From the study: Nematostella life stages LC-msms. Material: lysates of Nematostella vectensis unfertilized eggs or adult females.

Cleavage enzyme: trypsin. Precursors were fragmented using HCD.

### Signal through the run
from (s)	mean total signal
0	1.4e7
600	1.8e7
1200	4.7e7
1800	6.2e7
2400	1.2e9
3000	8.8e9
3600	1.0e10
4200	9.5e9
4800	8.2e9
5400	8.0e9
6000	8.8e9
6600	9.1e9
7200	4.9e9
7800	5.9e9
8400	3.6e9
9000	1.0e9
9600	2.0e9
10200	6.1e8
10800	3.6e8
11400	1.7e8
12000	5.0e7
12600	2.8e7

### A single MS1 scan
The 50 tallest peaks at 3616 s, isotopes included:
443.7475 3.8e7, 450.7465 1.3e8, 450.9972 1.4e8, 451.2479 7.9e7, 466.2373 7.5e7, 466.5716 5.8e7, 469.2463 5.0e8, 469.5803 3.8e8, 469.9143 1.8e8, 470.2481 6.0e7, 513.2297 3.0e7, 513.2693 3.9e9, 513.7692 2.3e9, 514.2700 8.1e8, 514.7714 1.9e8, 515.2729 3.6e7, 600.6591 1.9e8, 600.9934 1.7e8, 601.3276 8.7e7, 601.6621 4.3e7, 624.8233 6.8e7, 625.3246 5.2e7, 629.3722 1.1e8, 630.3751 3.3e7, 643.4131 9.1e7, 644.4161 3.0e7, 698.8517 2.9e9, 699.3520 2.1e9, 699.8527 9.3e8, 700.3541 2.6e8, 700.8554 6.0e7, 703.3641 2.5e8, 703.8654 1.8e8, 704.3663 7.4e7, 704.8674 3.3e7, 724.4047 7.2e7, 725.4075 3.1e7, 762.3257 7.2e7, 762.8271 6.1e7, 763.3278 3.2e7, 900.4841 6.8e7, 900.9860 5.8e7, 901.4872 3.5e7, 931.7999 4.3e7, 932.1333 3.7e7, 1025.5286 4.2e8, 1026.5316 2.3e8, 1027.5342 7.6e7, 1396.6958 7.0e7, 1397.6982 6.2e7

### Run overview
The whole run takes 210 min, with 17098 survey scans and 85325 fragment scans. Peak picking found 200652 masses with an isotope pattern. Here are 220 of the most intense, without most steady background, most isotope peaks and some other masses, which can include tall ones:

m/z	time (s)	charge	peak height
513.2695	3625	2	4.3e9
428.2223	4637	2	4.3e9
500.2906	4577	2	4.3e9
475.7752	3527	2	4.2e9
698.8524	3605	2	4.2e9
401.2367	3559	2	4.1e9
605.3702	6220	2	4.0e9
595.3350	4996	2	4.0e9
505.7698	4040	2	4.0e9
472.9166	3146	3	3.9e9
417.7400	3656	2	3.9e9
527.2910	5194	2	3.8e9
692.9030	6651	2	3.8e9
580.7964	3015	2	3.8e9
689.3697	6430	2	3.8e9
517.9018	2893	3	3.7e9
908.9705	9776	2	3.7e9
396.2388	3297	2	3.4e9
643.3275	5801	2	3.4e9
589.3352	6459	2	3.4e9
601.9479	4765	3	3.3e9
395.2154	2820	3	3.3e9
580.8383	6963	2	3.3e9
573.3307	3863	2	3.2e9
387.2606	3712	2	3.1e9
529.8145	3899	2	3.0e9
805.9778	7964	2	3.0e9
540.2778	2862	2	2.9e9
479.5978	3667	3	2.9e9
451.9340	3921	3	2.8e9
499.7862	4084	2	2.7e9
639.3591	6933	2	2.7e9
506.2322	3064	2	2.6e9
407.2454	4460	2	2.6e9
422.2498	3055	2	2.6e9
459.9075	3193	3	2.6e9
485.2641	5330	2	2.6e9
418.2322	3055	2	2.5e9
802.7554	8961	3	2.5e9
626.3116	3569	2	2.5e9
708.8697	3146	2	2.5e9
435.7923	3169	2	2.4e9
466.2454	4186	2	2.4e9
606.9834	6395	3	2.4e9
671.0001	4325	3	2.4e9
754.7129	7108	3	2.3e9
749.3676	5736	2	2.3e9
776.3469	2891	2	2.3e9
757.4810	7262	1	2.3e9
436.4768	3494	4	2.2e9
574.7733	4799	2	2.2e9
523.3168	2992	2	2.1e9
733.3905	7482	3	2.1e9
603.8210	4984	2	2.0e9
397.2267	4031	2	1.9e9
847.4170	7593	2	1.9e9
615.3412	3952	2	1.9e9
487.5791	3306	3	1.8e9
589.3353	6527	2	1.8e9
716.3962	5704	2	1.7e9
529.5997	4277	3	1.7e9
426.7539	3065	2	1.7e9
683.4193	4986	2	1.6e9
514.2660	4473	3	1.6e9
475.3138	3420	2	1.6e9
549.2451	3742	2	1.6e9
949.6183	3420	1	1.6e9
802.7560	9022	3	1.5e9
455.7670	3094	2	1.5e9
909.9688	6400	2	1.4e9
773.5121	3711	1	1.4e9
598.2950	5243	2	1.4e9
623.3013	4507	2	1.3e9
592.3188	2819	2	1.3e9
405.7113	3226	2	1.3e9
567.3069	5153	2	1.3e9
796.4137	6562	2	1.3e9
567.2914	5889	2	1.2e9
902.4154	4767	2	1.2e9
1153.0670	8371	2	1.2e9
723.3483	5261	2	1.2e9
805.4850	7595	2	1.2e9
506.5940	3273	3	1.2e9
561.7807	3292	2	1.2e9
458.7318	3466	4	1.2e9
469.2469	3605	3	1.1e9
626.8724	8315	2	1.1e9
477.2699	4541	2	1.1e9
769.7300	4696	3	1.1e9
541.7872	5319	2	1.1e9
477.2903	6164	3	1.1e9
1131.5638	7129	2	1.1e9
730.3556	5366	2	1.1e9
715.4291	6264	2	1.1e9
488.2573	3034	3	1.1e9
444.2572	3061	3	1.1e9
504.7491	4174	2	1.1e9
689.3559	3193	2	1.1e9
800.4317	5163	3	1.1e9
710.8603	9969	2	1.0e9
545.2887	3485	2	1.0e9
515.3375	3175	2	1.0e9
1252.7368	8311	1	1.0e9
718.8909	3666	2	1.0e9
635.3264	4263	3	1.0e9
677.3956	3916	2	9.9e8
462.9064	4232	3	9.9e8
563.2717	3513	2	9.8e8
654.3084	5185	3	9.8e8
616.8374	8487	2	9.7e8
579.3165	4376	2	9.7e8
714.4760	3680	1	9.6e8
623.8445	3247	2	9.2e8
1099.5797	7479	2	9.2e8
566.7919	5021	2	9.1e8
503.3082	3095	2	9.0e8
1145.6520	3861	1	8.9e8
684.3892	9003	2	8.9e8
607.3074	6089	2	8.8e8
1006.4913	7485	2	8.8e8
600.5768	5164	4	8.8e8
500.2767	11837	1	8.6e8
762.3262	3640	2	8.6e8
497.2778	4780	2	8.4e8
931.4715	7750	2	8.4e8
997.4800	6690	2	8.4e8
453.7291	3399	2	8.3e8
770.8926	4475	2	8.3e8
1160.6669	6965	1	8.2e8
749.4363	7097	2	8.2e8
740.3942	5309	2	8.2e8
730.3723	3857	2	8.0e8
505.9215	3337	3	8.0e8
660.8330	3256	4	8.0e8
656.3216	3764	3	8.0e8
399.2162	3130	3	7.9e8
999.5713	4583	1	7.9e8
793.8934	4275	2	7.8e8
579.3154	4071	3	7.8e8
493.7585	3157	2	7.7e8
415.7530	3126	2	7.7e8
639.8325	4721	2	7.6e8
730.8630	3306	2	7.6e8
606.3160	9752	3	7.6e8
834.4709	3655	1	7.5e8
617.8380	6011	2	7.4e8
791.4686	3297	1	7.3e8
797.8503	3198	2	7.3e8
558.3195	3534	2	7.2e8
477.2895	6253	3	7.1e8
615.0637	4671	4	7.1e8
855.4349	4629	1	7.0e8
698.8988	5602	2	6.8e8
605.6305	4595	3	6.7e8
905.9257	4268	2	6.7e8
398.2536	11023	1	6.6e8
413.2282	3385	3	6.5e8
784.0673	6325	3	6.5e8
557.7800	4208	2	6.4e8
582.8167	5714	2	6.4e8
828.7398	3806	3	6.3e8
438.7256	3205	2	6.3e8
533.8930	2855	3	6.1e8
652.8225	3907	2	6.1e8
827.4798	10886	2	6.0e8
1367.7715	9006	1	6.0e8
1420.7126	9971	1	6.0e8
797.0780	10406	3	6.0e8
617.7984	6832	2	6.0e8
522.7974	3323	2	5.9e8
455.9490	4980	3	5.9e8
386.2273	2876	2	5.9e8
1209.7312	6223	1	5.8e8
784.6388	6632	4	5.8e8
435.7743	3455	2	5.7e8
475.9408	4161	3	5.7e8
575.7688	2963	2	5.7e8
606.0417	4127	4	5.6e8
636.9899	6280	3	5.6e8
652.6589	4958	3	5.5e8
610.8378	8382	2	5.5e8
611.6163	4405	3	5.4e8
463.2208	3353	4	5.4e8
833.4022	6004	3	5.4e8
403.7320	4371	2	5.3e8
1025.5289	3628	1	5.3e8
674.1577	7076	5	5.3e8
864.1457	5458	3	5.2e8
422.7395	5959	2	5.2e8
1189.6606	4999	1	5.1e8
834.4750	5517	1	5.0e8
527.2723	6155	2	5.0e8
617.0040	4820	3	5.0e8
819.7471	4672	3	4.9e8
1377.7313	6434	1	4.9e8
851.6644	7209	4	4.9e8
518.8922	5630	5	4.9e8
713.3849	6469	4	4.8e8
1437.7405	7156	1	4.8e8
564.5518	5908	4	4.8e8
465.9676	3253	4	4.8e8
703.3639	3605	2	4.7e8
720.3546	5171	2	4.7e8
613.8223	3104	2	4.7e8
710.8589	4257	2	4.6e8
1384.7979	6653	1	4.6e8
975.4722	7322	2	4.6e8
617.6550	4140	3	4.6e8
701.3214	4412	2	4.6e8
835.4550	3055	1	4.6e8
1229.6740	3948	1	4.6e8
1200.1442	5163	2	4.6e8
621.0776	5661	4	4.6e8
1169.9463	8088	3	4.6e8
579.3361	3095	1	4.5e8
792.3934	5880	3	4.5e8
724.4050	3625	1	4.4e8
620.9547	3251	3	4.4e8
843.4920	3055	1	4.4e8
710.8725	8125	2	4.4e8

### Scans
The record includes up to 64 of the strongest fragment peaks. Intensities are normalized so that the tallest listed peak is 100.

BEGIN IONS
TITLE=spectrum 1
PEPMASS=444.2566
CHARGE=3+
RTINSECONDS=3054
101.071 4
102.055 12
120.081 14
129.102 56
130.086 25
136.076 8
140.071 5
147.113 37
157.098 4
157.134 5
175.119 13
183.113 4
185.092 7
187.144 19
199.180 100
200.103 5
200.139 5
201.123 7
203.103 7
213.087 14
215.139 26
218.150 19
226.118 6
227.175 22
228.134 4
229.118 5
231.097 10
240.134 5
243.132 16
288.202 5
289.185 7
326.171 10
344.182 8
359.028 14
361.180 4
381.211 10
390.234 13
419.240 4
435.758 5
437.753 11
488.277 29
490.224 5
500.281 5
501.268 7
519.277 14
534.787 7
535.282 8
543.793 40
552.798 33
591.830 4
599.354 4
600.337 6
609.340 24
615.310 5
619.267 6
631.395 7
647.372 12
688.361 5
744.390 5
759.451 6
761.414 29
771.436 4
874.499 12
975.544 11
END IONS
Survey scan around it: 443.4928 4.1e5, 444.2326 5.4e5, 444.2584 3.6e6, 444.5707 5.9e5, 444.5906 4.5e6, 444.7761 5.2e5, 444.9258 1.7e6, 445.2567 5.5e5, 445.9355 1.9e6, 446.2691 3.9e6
Putative IDs:
1) LLETINKETAAK (firm)
From: Uncharacterized protein (NEMVEDRAFT_v1g248489, A7T1D0)
Assigned peaks: y1+ at 147.113; y2+ at 218.150; y3+ at 289.185; y4+ at 390.234; y5+ at 519.277; y6+ at 647.372; y7+ at 761.414; y7++ at 381.211; y8+ at 874.499; y8++ at 437.753; y9+ at 975.544; y9++ at 488.277; y10++ at 552.798; y11++ at 609.340; b2+ at 227.175; y1-H2O+ at 129.102; y1-NH3+ at 130.086; y2-H2O+ at 200.139; y2-NH3+ at 201.123; y5-H2O+ at 501.268; y7-NH3+ at 744.390; y10-H2O++ at 543.793; y11-H2O++ at 600.337; a2+ at 199.180; TI-CO internal at 187.144; ET-CO internal at 203.103; ET-H2O internal at 213.087; TI internal at 215.139; IN internal at 228.134; ET internal at 231.097; LE internal at 243.132; LET-H2O internal at 326.171; LET internal at 344.182; E immonium at 102.055

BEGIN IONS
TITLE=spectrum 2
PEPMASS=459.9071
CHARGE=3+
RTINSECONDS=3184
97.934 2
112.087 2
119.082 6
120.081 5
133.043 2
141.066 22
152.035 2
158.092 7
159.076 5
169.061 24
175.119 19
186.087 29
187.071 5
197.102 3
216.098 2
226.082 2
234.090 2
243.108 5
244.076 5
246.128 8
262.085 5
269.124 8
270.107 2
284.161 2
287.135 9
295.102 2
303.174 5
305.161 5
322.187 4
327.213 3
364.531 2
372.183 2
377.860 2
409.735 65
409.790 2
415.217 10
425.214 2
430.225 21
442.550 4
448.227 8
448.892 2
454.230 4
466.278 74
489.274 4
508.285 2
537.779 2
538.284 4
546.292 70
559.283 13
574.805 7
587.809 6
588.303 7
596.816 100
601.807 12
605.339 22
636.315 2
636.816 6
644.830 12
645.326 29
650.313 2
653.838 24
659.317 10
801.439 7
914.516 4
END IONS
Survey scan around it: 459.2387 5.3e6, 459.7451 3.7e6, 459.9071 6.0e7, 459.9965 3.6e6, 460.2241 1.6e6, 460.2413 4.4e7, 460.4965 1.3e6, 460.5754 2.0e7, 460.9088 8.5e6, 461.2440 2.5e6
Putative IDs:
1) ANTC[Carbamidomethyl]LGRPSVFR (firm)
From: SUEL-type lectin domain-containing protein (NEMVEDRAFT_v1g106614, A7S6H7)
Assigned peaks: y1+ at 175.119; y2+ at 322.187; y4+ at 508.285; y5+ at 605.339; y5++ at 303.174; y7++ at 409.735; y8++ at 466.278; y9++ at 546.292; y9+++ at 364.531; y10++ at 596.816; y11++ at 653.838; b2+ at 186.087; b3+ at 287.135; y2-NH3+ at 305.161; y7-NH3+ at 801.439; y8-NH3+ at 914.516; y9-NH3++ at 537.779; y10-H2O++ at 587.809; y11-H2O++ at 644.830; y11-NH3++ at 645.326; b2-NH3+ at 169.061; b3-H2O+ at 269.124; b3-NH3+ at 270.107; a2+ at 158.092; prec-NH3+++ at 454.230; NT internal at 216.098; TC[Carbamidomethyl]-CO internal at 234.090; TC[Carbamidomethyl]-H2O internal at 244.076; TC[Carbamidomethyl] internal at 262.085; PSV internal at 284.161; LGR internal at 327.213; R-NH3 immonium at 112.087; F immonium at 120.081; C(cam) immonium at 133.043

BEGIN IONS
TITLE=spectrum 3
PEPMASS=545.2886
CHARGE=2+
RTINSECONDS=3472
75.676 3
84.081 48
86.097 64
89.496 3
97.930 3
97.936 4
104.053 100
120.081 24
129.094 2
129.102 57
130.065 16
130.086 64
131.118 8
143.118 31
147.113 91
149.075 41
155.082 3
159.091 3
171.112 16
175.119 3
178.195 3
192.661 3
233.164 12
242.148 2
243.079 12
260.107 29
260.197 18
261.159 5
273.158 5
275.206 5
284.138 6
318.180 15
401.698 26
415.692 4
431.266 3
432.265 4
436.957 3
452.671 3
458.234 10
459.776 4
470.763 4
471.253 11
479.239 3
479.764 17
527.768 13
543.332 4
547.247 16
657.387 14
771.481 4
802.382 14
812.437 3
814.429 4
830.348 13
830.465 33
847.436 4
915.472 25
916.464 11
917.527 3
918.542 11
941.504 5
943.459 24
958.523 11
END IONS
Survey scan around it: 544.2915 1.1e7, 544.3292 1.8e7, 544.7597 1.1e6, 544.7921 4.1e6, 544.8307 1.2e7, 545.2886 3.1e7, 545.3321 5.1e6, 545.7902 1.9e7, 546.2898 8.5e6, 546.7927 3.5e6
Putative IDs:
1) MQMRPWLK (good)
From: Vitellogenin (NEMVEDRAFT_v1g205229, A7S177)
Assigned peaks: y1+ at 147.113; y2+ at 260.197; y4+ at 543.332; y6+ at 830.465; y7+ at 958.523; y7++ at 479.764; b2+ at 260.107; b4+ at 547.247; b6++ at 415.692; b7+ at 943.459; y1-H2O+ at 129.102; y1-NH3+ at 130.086; y7-NH3+ at 941.504; y7-NH3++ at 471.253; b2-NH3+ at 243.079; a7+ at 915.472; PW internal at 284.138; K-NH3 immonium at 84.081; L/I immonium at 86.097; M immonium at 104.053; W immonium at 159.091

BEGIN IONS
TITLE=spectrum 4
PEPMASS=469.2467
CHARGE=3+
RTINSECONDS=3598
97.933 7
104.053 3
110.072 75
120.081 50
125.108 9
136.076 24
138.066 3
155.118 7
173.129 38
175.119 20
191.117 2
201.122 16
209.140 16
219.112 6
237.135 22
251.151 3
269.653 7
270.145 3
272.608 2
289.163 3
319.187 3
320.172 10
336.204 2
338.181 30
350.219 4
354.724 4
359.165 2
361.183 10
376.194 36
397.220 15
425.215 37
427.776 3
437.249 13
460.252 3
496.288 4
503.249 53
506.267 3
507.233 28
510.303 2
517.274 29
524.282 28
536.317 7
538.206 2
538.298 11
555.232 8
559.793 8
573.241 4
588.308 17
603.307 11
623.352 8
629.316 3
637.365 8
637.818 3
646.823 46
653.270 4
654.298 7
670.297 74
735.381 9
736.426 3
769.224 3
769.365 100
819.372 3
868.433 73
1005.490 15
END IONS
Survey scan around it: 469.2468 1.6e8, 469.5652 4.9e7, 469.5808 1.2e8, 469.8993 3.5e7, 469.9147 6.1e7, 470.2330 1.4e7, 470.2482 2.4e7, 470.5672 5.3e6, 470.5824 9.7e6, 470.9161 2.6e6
Putative IDs:
1) LSSLHVVYMSNR (fair)
Assigned peaks: y1+ at 175.119; y2+ at 289.163; y3+ at 376.194; y4+ at 507.233; y5+ at 670.297; y6+ at 769.365; y7+ at 868.433; y8+ at 1005.490; y8++ at 503.249; y9++ at 559.793; y10++ at 603.307; y11++ at 646.823; b2+ at 201.122; b5+ at 538.298; b5++ at 269.653; b6+ at 637.365; b6++ at 319.187; y3-NH3+ at 359.165; y5-NH3+ at 653.270; y11-H2O++ at 637.818; b3-H2O+ at 270.145; a2+ at 173.129; a5+ at 510.303; HV-CO internal at 209.140; HV internal at 237.135; LH internal at 251.151; SLH-H2O internal at 320.172; HVV internal at 336.204; SLH internal at 338.181; LHV internal at 350.219; SSLH internal at 425.215; SLHV internal at 437.249; M immonium at 104.053; H immonium at 110.072; Y immonium at 136.076

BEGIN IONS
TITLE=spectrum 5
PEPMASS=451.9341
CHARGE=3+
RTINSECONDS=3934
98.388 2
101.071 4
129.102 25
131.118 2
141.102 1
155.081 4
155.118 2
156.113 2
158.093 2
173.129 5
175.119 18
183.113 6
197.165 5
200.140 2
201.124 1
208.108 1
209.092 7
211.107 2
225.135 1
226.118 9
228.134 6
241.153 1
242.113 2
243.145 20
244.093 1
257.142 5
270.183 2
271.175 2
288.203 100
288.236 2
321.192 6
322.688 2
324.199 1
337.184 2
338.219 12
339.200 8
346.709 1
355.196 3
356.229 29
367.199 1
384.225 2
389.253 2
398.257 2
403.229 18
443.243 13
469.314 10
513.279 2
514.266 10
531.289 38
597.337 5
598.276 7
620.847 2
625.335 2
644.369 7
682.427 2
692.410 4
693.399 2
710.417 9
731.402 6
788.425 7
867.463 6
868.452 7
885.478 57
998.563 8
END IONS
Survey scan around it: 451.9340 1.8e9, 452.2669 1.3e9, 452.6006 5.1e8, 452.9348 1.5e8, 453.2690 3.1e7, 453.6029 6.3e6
Putative IDs:
1) INKLPGSLQDIR (fair)
Assigned peaks: y1+ at 175.119; y2+ at 288.203; y3+ at 403.229; y4+ at 531.289; y5+ at 644.369; y5++ at 322.688; y6+ at 731.402; y7+ at 788.425; y8+ at 885.478; y8++ at 443.243; y9+ at 998.563; y11++ at 620.847; b2+ at 228.134; b3+ at 356.229; b4+ at 469.314; b7+ at 710.417; y1-NH3+ at 158.093; y2-NH3+ at 271.175; y4-H2O+ at 513.279; y4-NH3+ at 514.266; y4-H2O++ at 257.142; y8-H2O+ at 867.463; y8-NH3+ at 868.452; b2-NH3+ at 211.107; b3-H2O+ at 338.219; b3-NH3+ at 339.200; b7-H2O+ at 692.410; b7-NH3+ at 693.399; b7-H2O++ at 346.709; a2+ at 200.140; a7+ at 682.427; PG internal at 155.081; SL-CO internal at 173.129; SL-H2O internal at 183.113; SL internal at 201.124; PGS internal at 242.113; NK internal at 243.145; QD internal at 244.093; LPGS internal at 355.196; Q immonium at 101.071

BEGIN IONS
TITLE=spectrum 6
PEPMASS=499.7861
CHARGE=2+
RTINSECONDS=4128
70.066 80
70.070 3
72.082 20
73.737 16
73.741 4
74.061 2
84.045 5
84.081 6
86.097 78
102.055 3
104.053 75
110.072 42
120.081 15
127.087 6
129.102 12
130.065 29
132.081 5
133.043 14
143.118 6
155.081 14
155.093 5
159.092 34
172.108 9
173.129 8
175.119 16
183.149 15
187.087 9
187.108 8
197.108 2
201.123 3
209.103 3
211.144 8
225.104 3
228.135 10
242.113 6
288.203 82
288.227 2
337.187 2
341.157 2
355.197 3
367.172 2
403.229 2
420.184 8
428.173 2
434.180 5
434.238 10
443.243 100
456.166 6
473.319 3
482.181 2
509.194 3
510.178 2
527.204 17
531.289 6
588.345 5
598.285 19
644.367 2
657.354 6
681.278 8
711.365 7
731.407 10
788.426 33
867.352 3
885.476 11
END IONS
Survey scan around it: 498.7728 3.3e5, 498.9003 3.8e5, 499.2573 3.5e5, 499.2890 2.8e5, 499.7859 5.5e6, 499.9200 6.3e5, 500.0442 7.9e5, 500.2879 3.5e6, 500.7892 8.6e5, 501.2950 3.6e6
Putative IDs:
1) LPGSLQDIR (fair)
Assigned peaks: y1+ at 175.119; y2+ at 288.203; y3+ at 403.229; y4+ at 531.289; y5+ at 644.367; y6+ at 731.407; y7+ at 788.426; y8+ at 885.476; y8++ at 443.243; b2+ at 211.144; b4+ at 355.197; b7+ at 711.365; y8-H2O++ at 434.238; b4-H2O+ at 337.187; a2+ at 183.149; PG-CO internal at 127.087; PG internal at 155.081; SL-CO internal at 173.129; SL internal at 201.123; PGS internal at 242.113; PGSLQD internal at 598.285; P immonium at 70.066; Q-NH3 immonium at 84.045; L/I immonium at 86.097

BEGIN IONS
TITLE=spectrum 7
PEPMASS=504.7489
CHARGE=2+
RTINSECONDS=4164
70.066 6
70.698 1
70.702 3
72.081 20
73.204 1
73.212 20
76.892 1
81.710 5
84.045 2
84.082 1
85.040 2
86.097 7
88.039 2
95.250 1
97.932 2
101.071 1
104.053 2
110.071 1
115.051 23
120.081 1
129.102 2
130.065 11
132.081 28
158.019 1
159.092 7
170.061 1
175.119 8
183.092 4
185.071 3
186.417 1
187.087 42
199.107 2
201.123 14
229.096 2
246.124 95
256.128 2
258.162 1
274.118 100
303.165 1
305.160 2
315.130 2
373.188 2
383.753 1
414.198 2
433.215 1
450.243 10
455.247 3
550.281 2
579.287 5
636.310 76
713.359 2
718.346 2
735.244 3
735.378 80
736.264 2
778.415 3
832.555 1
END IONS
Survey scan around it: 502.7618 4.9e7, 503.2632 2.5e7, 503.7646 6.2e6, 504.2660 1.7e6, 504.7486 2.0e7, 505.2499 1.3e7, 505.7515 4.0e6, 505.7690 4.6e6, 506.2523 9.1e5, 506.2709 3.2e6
Putative IDs:
1) SWVGEQFR (firm)
From: Uncharacterized protein (NEMVEDRAFT_v1g248130, A7SYQ0)
Assigned peaks: y1+ at 175.119; y3+ at 450.243; y4+ at 579.287; y5+ at 636.310; y6+ at 735.378; b2+ at 274.118; b3+ at 373.188; y2-NH3+ at 305.160; y3-NH3+ at 433.215; y6-NH3+ at 718.346; a2+ at 246.124; GEQ internal at 315.130; VGEQ internal at 414.198; V immonium at 72.081; E-H2O immonium at 84.045; Q immonium at 101.071; F immonium at 120.081; W immonium at 159.092

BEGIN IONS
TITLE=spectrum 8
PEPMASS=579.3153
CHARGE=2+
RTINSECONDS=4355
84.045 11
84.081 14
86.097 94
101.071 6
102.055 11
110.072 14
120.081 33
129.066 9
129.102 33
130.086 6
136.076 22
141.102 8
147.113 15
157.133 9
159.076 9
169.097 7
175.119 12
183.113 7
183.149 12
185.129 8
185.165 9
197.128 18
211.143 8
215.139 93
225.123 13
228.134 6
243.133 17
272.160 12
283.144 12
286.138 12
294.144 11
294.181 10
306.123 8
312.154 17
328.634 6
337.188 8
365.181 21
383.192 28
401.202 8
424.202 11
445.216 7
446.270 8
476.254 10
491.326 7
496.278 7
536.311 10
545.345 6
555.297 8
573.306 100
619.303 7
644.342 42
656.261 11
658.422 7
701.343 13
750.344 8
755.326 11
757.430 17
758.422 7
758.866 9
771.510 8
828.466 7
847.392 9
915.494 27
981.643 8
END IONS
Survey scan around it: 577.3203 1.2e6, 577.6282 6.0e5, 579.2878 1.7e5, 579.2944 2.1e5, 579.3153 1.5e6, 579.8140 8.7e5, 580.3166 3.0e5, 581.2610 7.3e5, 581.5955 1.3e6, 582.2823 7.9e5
Putative IDs:
1) EISALAPPTMK (firm)
From: a variant or close relative of Actin (NEMVEDRAFT_v1g234494, A7RU31)
Assigned peaks: y1+ at 147.113; y4+ at 476.254; y5+ at 573.306; y6+ at 644.342; y7+ at 757.430; y8+ at 828.466; y9+ at 915.494; b2+ at 243.133; b4+ at 401.202; y1-H2O+ at 129.102; y1-NH3+ at 130.086; y5-H2O+ at 555.297; b2-H2O+ at 225.123; b3-H2O+ at 312.154; b4-H2O+ at 383.192; b5-H2O+ at 496.278; a1+ at 102.055; a2+ at 215.139; AP-CO internal at 141.102; AL-CO internal at 157.133; SA internal at 159.076; AP internal at 169.097; AL internal at 185.129; ISA internal at 272.160; E-H2O immonium at 84.045; K-NH3 immonium at 84.081; L/I immonium at 86.097

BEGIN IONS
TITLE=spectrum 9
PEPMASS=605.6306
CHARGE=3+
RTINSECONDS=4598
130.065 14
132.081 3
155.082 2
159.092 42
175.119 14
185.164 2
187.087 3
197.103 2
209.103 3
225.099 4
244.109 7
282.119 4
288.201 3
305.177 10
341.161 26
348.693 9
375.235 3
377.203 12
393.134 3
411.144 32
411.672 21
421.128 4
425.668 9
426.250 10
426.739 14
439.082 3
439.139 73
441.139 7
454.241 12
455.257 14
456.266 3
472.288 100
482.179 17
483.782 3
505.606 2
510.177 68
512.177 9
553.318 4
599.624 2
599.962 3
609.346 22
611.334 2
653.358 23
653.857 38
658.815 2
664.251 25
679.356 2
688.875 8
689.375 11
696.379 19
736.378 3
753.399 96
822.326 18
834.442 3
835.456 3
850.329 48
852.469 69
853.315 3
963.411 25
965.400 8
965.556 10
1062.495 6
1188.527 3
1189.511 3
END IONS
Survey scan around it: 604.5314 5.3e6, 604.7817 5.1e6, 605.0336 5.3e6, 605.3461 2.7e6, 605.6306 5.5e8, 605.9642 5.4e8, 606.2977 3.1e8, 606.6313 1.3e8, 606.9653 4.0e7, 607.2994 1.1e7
Putative IDs:
1) C[Pyro-carbamidomethyl]GTHAPGWIVGSHPSLR (fair)
From: UMOD/GP2/OIT3-like D8C domain-containing protein (NEMVEDRAFT_v1g200164, A7RPI2), if the peptide is right
Assigned peaks: y1+ at 175.119; y2+ at 288.201; y3+ at 375.235; y4+ at 472.288; y5+ at 609.346; y5++ at 305.177; y6+ at 696.379; y6++ at 348.693; y7+ at 753.399; y7++ at 377.203; y8+ at 852.469; y8++ at 426.739; y9+ at 965.556; y12++ at 653.358; y13++ at 688.875; b4+ at 439.139; b5+ at 510.177; b7+ at 664.251; b8+ at 850.329; b8++ at 425.668; b9+ at 963.411; y4-NH3+ at 455.257; y6-NH3+ at 679.356; y7-NH3+ at 736.378; b4-H2O+ at 421.128; b12-H2O+ at 1188.527; a4+ at 411.144; a5+ at 482.179; prec-H2O+++ at 599.624; PG internal at 155.082; SH-CO internal at 197.103; HA internal at 209.103; SH internal at 225.099; GW internal at 244.109; GSH internal at 282.119; PGW internal at 341.161; W immonium at 159.092; prec-H2O+++ isotope at 599.962; y13++ isotope at 689.375

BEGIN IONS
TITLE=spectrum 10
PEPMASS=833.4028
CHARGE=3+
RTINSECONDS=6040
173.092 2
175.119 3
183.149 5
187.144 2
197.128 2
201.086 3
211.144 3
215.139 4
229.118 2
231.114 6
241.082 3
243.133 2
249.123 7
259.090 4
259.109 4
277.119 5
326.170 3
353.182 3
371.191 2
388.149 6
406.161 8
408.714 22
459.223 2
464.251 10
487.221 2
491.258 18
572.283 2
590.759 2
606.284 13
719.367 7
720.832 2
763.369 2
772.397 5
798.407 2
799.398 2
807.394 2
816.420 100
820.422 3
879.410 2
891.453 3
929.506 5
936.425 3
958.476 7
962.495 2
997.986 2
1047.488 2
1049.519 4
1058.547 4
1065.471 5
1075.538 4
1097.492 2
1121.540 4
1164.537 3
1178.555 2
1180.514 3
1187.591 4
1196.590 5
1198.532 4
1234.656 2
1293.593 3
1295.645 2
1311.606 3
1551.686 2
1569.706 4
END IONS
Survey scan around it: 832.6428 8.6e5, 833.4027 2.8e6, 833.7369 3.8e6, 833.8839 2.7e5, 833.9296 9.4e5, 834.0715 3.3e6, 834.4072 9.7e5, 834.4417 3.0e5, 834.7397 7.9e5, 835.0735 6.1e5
Putative IDs:
1) EFEVGEDKYTIEEIPLDSGATR (firm)
From: Uncharacterized protein (NEMVEDRAFT_v1g243058, A7S5T2)
Assigned peaks: y1+ at 175.119; y5+ at 491.258; y6+ at 606.284; y7+ at 719.367; y8+ at 816.420; y8++ at 408.714; y9+ at 929.506; y10+ at 1058.547; y11+ at 1187.591; b2+ at 277.119; b3+ at 406.161; b10+ at 1198.532; b11+ at 1311.606; b12++ at 720.832; b13+ at 1569.706; y8-H2O+ at 798.407; y8-NH3+ at 799.398; b2-H2O+ at 259.109; b3-H2O+ at 388.149; b4-H2O+ at 487.221; b10-H2O+ at 1180.514; b10-H2O++ at 590.759; b11-H2O+ at 1293.593; b13-H2O+ at 1551.686; a2+ at 249.123; AT internal at 173.092; IP-CO internal at 183.149; TI-CO internal at 187.144; TI-H2O internal at 197.128; IP internal at 211.144; TI internal at 215.139; EV internal at 229.118; EE-H2O internal at 241.082; IE internal at 243.133; EE internal at 259.090; PLD internal at 326.170

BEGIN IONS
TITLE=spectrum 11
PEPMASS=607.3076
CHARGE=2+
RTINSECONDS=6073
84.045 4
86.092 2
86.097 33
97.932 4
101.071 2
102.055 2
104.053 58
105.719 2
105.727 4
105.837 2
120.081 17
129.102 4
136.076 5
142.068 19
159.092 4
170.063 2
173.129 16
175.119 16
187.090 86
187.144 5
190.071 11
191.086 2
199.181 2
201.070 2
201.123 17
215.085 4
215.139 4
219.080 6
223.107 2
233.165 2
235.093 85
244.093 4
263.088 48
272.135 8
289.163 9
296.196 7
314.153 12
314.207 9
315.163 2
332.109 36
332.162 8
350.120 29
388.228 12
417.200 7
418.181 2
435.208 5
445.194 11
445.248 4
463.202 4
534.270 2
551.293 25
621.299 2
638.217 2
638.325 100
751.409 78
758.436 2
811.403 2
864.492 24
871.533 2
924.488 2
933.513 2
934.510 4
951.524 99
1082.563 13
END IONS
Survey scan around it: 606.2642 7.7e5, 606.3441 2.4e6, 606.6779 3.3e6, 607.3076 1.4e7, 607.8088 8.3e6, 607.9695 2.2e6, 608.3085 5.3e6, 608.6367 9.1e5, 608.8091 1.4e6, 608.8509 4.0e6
Putative IDs:
1) MMSLLSYVNR (firm)
From: Uncharacterized protein (NEMVEDRAFT_v1g224212, A7T9L7)
Assigned peaks: y1+ at 175.119; y2+ at 289.163; y3+ at 388.228; y4+ at 551.293; y5+ at 638.325; y6+ at 751.409; y7+ at 864.492; y8+ at 951.524; y9+ at 1082.563; b2+ at 263.088; b3+ at 350.120; b4+ at 463.202; y2-NH3+ at 272.135; y4-NH3+ at 534.270; y5-NH3+ at 621.299; y8-H2O+ at 933.513; b3-H2O+ at 332.109; b4-H2O+ at 445.194; a2+ at 235.093; a4+ at 435.208; SL-CO internal at 173.129; MS-CO internal at 191.086; MS-H2O internal at 201.070; SL internal at 201.123; MS internal at 219.080; SLL-H2O internal at 296.196; MSL-H2O internal at 314.153; SLL internal at 314.207; MSL internal at 332.162; MSLL internal at 445.248; L/I immonium at 86.097; M immonium at 104.053; Y immonium at 136.076

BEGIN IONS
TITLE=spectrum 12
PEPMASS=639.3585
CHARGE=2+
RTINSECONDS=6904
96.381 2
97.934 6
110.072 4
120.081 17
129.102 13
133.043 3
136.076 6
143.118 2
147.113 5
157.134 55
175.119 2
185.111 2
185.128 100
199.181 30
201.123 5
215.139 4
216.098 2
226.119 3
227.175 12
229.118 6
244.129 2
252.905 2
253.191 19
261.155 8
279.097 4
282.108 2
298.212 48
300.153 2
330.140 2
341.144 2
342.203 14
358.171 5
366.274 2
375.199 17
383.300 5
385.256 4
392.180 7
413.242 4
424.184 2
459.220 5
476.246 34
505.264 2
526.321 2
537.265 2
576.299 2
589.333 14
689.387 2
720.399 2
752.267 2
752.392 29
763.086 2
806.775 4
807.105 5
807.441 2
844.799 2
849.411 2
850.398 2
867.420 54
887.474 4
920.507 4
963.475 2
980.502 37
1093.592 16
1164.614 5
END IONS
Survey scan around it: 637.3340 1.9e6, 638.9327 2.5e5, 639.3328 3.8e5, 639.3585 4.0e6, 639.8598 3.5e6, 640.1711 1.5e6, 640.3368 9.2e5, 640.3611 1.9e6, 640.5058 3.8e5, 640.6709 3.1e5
Putative IDs:
1) LALDLEIATYR (fair)
2) LALDIEIATYR (speculative)
The I/L forms fit the peaks equally well.
From: Keratin, type II cytoskeletal 1 (KRT1, P04264, Homo sapiens) (or a close relative), a common contaminant
Assigned peaks (top candidate): y1+ at 175.119; y6+ at 752.392; y8+ at 980.502; y9+ at 1093.592; y10+ at 1164.614; b2+ at 185.128; b3+ at 298.212; b4+ at 413.242; b5+ at 526.321; y8-NH3+ at 963.475; a2+ at 157.134; LD-CO internal at 201.123; LD internal at 229.118; ALD internal at 300.153; LDL internal at 342.203; Y immonium at 136.076

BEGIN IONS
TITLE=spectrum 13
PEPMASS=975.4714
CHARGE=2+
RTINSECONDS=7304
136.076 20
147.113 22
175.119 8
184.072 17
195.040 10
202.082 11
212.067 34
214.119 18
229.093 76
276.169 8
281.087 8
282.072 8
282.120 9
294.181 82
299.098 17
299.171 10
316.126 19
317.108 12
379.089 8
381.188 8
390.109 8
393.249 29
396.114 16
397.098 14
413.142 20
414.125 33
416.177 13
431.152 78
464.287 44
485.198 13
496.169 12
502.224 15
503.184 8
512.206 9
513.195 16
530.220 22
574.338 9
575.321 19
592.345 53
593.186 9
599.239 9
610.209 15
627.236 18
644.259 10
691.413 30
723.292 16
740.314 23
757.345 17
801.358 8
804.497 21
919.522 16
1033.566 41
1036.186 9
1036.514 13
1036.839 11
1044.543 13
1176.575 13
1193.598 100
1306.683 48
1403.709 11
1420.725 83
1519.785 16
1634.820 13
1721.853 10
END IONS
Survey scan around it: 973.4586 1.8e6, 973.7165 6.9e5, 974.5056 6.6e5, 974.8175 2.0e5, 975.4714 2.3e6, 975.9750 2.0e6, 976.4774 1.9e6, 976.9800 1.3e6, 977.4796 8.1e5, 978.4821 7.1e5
Putative IDs:
1) NNSDVNLC[Carbamidomethyl]NDLVQAVFK (firm)
From: Uncharacterized protein (NEMVEDRAFT_v1g208016, A7S7J3)
Assigned peaks: y1+ at 147.113; y2+ at 294.181; y3+ at 393.249; y4+ at 464.287; y5+ at 592.345; y6+ at 691.413; y7+ at 804.497; y8+ at 919.522; y9+ at 1033.566; y10+ at 1193.598; y11+ at 1306.683; y12+ at 1420.725; y13+ at 1519.785; y14+ at 1634.820; y15+ at 1721.853; b2+ at 229.093; b3+ at 316.126; b4+ at 431.152; b5+ at 530.220; b6+ at 644.259; b7+ at 757.345; y2-H2O+ at 276.169; y5-NH3+ at 575.321; y10-NH3+ at 1176.575; y12-NH3+ at 1403.709; b2-NH3+ at 212.067; b3-NH3+ at 299.098; b4-H2O+ at 413.142; b4-NH3+ at 414.125; b5-H2O+ at 512.206; b5-NH3+ at 513.195; b6-NH3+ at 627.236; b7-NH3+ at 740.314; a5+ at 502.224; NS-H2O internal at 184.072; NS internal at 202.082; VN internal at 214.119; VQA internal at 299.171; NSD internal at 317.108; C[Carbamidomethyl]ND internal at 390.109; NSDV internal at 416.177

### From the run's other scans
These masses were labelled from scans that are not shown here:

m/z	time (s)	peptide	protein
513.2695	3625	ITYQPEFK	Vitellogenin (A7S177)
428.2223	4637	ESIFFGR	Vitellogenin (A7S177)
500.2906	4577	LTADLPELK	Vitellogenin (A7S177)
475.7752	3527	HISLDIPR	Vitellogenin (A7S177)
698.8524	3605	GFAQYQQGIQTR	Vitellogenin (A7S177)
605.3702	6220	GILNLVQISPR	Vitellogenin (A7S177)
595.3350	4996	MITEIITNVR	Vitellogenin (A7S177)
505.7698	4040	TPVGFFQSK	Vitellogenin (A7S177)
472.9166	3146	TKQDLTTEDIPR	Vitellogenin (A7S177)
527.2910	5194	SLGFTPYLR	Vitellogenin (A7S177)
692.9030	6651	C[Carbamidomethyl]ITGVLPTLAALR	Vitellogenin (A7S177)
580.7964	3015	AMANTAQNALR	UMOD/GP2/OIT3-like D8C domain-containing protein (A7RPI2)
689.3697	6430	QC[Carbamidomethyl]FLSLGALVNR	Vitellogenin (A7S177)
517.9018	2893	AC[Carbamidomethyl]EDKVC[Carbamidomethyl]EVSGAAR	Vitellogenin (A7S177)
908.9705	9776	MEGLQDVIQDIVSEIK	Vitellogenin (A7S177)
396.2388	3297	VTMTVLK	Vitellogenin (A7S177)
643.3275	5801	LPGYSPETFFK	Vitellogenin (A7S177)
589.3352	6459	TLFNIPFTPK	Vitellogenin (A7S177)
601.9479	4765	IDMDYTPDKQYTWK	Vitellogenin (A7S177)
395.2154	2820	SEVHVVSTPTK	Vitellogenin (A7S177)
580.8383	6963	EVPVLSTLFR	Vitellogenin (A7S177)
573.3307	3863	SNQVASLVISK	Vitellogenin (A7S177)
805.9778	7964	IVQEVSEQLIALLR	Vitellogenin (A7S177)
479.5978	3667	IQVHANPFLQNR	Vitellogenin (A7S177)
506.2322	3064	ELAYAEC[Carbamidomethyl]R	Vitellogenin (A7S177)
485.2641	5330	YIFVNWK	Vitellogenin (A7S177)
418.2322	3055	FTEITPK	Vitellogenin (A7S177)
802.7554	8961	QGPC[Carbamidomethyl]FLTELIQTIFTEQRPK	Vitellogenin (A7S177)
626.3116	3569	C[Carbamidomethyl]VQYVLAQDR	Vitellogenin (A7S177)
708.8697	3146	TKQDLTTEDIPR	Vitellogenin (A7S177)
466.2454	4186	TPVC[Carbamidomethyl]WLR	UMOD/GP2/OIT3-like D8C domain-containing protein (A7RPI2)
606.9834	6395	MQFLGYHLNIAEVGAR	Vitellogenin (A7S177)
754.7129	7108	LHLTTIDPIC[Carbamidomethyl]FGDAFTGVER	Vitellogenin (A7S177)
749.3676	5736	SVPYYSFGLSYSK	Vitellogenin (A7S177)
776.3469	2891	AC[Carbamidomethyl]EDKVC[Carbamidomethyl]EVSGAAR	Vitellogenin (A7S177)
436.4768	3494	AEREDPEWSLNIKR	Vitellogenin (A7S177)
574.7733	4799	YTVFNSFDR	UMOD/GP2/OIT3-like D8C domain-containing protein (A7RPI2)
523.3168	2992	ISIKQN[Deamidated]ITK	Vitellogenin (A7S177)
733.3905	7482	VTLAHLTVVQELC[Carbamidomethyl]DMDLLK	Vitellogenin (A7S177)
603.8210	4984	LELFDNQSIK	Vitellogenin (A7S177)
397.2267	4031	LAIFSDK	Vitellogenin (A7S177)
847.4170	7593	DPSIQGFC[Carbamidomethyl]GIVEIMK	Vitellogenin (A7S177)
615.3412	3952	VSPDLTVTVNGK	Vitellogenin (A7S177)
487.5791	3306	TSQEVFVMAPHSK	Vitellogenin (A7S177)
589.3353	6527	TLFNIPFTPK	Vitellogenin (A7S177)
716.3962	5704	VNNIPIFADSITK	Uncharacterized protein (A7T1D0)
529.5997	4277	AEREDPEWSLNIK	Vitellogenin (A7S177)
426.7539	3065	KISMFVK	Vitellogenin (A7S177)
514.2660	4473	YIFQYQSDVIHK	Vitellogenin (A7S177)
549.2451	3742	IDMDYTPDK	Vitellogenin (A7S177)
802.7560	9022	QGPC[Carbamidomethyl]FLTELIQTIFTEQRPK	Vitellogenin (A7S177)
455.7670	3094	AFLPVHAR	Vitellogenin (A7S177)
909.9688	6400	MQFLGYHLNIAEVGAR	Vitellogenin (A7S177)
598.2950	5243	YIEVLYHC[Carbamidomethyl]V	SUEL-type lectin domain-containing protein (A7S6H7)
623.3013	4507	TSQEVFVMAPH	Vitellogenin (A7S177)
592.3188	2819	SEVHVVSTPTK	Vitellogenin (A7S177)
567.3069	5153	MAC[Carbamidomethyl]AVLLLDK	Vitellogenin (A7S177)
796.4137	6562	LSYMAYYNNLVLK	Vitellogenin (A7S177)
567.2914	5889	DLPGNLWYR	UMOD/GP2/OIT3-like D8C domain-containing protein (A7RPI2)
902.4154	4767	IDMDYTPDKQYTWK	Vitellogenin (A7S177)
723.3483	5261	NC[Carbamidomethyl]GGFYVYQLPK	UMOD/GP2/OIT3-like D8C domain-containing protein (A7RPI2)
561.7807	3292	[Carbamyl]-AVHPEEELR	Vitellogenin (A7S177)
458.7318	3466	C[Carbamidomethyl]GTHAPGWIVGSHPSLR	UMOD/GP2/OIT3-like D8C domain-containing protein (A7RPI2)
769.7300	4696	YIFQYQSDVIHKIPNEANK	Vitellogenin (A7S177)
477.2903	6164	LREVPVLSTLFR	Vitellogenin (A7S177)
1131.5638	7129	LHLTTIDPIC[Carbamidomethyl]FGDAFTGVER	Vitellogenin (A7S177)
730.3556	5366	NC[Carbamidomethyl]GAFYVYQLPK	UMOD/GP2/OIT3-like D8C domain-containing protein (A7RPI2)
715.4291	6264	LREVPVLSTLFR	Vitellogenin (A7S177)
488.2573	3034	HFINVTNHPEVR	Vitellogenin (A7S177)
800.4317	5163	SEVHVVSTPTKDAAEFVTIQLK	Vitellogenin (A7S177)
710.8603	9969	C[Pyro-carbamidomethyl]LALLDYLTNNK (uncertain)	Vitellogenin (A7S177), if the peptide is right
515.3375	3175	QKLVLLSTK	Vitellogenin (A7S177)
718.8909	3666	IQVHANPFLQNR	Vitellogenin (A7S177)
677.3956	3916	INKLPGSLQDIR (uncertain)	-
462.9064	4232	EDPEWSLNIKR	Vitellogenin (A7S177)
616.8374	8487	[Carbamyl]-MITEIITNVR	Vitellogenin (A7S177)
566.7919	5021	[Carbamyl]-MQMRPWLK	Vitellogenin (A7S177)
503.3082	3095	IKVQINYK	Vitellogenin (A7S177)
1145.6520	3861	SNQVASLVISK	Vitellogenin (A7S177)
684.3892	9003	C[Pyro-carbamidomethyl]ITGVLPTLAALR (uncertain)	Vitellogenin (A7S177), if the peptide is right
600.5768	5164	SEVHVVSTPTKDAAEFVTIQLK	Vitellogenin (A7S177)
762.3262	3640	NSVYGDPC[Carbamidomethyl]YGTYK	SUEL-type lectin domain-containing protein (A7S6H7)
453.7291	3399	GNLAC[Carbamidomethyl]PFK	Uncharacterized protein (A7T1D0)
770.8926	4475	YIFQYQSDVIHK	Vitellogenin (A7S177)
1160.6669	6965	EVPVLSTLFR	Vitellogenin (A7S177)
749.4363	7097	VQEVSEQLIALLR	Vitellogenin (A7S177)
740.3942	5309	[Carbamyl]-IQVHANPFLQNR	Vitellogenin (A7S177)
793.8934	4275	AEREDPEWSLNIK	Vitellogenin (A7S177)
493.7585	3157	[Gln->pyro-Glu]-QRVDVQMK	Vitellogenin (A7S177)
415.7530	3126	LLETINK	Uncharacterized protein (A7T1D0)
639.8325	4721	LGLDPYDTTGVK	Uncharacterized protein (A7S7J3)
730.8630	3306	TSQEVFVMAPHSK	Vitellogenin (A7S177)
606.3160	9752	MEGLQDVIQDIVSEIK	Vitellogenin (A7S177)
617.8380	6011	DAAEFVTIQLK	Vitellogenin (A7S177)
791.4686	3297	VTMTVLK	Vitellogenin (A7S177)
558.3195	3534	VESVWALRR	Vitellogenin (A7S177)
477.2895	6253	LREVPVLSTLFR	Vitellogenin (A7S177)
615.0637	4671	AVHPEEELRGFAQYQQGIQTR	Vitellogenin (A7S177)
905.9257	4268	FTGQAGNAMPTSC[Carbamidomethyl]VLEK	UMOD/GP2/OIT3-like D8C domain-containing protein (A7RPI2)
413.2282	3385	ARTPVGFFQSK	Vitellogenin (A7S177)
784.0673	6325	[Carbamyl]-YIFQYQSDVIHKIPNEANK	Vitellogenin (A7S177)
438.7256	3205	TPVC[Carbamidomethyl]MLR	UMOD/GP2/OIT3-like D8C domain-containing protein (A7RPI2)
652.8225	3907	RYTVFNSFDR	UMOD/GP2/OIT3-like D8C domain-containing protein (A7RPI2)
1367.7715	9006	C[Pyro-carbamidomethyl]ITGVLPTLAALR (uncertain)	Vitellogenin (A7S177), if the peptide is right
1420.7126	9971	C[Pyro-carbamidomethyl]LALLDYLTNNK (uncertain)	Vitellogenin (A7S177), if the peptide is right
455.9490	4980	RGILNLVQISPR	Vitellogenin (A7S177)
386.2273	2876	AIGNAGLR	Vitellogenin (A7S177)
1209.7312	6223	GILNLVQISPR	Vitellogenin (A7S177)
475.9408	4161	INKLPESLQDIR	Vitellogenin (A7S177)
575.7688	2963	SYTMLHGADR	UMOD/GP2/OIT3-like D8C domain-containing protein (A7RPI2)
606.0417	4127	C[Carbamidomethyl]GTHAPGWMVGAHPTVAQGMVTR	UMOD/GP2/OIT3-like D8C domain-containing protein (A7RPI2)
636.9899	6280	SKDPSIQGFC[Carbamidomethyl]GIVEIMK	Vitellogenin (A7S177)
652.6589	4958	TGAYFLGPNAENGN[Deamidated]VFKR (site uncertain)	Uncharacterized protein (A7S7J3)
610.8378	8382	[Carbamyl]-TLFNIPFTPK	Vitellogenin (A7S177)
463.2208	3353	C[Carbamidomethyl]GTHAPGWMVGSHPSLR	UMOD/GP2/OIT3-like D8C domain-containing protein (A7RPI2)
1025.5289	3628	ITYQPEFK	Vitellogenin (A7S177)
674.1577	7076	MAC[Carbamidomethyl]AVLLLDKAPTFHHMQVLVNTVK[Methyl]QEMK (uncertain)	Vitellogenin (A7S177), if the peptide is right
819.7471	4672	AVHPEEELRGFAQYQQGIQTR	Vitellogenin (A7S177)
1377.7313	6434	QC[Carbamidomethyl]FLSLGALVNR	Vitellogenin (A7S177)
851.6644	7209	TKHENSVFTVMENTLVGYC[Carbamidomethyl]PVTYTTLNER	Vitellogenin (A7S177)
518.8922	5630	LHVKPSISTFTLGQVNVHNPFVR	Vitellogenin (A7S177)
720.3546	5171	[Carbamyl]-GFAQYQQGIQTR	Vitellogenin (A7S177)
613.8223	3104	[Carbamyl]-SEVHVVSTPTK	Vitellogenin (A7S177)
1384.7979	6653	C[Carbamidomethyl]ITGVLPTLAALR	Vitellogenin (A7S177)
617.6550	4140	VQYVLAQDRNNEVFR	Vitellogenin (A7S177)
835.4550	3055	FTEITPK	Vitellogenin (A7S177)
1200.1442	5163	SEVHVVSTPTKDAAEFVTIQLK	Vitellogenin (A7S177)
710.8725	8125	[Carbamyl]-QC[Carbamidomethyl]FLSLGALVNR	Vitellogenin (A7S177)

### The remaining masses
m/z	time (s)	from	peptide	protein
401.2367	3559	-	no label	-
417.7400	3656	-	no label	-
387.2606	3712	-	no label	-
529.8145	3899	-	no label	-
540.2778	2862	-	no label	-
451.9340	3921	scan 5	INKLPGSLQDIR (uncertain)	-
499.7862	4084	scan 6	LPGSLQDIR (uncertain)	-
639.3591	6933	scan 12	LALDLEIATYR (I or L uncertain)	KRT1 of Homo sapiens (or a close relative), a contaminant
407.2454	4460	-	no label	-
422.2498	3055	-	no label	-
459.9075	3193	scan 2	ANTC[Carbamidomethyl]LGRPSVFR	SUEL-type lectin domain-containing protein (A7S6H7)
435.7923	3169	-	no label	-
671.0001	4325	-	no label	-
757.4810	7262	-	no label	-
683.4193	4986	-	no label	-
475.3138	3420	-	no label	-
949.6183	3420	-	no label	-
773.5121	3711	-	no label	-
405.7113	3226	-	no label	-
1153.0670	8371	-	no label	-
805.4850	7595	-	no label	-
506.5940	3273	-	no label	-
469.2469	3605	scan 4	LSSLHVVYMSNR (uncertain)	-
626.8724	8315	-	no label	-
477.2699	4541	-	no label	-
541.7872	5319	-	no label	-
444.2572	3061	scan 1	LLETINKETAAK	Uncharacterized protein (A7T1D0)
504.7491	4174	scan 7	SWVGEQFR	Uncharacterized protein (A7SYQ0)
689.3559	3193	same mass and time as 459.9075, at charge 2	ANTC[Carbamidomethyl]LGRPSVFR	SUEL-type lectin domain-containing protein (A7S6H7)
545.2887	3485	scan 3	MQMRPWLK	Vitellogenin (A7S177)
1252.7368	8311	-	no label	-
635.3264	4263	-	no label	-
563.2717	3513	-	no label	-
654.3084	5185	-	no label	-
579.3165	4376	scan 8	EISALAPPTMK	a variant or close relative of Actin (A7RU31)
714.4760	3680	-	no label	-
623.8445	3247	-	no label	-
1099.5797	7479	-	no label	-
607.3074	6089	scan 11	MMSLLSYVNR	Uncharacterized protein (A7T9L7)
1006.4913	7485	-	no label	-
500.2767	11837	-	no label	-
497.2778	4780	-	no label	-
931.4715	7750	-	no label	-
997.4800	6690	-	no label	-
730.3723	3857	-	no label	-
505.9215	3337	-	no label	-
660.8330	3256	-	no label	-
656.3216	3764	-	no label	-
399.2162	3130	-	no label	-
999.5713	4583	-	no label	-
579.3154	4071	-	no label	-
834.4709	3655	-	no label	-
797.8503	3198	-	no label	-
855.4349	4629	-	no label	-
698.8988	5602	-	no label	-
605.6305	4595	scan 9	C[Pyro-carbamidomethyl]GTHAPGWIVGSHPSLR (uncertain)	UMOD/GP2/OIT3-like D8C domain-containing protein (A7RPI2), if the peptide is right
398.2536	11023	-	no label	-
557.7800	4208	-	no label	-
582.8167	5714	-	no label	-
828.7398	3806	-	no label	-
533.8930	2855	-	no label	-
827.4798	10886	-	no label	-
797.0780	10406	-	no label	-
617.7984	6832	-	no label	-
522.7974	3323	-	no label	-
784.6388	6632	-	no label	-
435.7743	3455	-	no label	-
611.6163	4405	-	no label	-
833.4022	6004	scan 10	EFEVGEDKYTIEEIPLDSGATR	Uncharacterized protein (A7S5T2)
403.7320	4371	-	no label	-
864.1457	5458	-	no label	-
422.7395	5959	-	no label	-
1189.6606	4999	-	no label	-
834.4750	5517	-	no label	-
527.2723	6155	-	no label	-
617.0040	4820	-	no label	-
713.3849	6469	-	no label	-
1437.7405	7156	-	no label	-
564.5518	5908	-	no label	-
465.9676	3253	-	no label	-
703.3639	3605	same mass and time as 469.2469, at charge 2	LSSLHVVYMSNR (uncertain)	-
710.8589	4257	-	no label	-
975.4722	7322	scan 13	NNSDVNLC[Carbamidomethyl]NDLVQAVFK	Uncharacterized protein (A7S7J3)
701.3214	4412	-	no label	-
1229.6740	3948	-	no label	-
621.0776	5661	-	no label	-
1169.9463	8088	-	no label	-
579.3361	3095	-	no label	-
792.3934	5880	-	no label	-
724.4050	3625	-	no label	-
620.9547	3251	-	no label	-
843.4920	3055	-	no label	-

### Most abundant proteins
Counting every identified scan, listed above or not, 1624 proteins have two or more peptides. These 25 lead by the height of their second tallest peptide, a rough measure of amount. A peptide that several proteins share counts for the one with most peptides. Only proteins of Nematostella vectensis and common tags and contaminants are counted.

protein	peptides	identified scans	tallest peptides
Vitellogenin (NEMVEDRAFT_v1g205229, A7S177)	339	2875	4.3e9 4.3e9 4.3e9
UMOD/GP2/OIT3-like D8C domain-containing protein (NEMVEDRAFT_v1g200164, A7RPI2)	71	223	3.8e9 3.1e9 2.4e9
SUEL-type lectin domain-containing protein (NEMVEDRAFT_v1g106614, A7S6H7)	23	147	2.6e9 1.4e9 8.6e8
Uncharacterized protein (NEMVEDRAFT_v1g248489, A7T1D0)	13	48	1.7e9 1.1e9 8.3e8
Actin (NEMVEDRAFT_v1g234494, A7RU31)	54	236	1.1e9 9.7e8 9.5e8
Uncharacterized protein (NEMVEDRAFT_v1g248130, A7SYQ0)	18	31	1.1e9 7.7e8 2.6e8
Uncharacterized protein (NEMVEDRAFT_v1g243058, A7S5T2)	45	246	8.9e8 7.2e8 5.4e8
Amidohydrolase 3 domain-containing protein (NEMVEDRAFT_v1g202708, A7RVE1)	59	162	7.2e8 5.5e8 3.6e8
Uncharacterized protein (NEMVEDRAFT_v1g208016, A7S7J3)	11	20	7.6e8 5.5e8 4.6e8
Uncharacterized protein (NEMVEDRAFT_v1g60834, A7T892)	47	134	6.9e8 5.4e8 5.0e8
Peptidyl-prolyl cis-trans isomerase (NEMVEDRAFT_v1g237586, A7SXN2)	15	30	4.2e8 3.4e8 1.7e8
Elongation factor 1-alpha (NEMVEDRAFT_v1g247215, A7SSW8)	27	54	3.5e8 3.3e8 3.1e8
Tubulin beta chain (NEMVEDRAFT_v1g167737, A7S8I3)	36	91	3.2e8 3.0e8 3.0e8
Lipoxygenase domain-containing protein (NEMVEDRAFT_v1g202723, A7RVF3)	24	39	2.9e8 2.8e8 1.5e8
Tubulin alpha chain (NEMVEDRAFT_v1g242597, A7S3G2)	48	102	4.0e8 2.6e8 2.0e8
Uncharacterized protein (NEMVEDRAFT_v1g247592, A7SV43)	80	149	3.9e8 2.5e8 2.1e8
PurE domain-containing protein (NEMVEDRAFT_v1g142804, A7T273)	33	58	2.4e8 2.2e8 1.5e8
3-keto-disaccharide hydrolase domain-containing protein (NEMVEDRAFT_v1g246689, A7SQ30)	28	86	2.8e8 2.0e8 1.7e8
Glyceraldehyde-3-phosphate dehydrogenase (NEMVEDRAFT_v1g243086, A7S5Y2)	17	31	2.1e8 2.0e8 1.5e8
ShKT domain-containing protein (NEMVEDRAFT_v1g238243, A7RH73)	9	16	2.1e8 2.0e8 1.8e8
Ferritin (NEMVEDRAFT_v1g208427, A7S8I5)	17	27	3.8e8 1.9e8 4.9e7
phosphoenolpyruvate carboxykinase (GTP) (NEMVEDRAFT_v1g166171, A7S417)	50	92	2.1e8 1.8e8 1.4e8
thioredoxin-dependent peroxiredoxin (NEMVEDRAFT_v1g198315, A7RK73)	16	30	1.8e8 1.7e8 1.5e8
Histidine kinase/HSP90-like ATPase domain-containing protein (NEMVEDRAFT_v1g178640, A7RJ66)	36	61	1.7e8 1.6e8 9.0e7
Adenosylhomocysteinase (NEMVEDRAFT_v1g234207, A7RME1)	31	50	2.0e8 1.6e8 1.6e8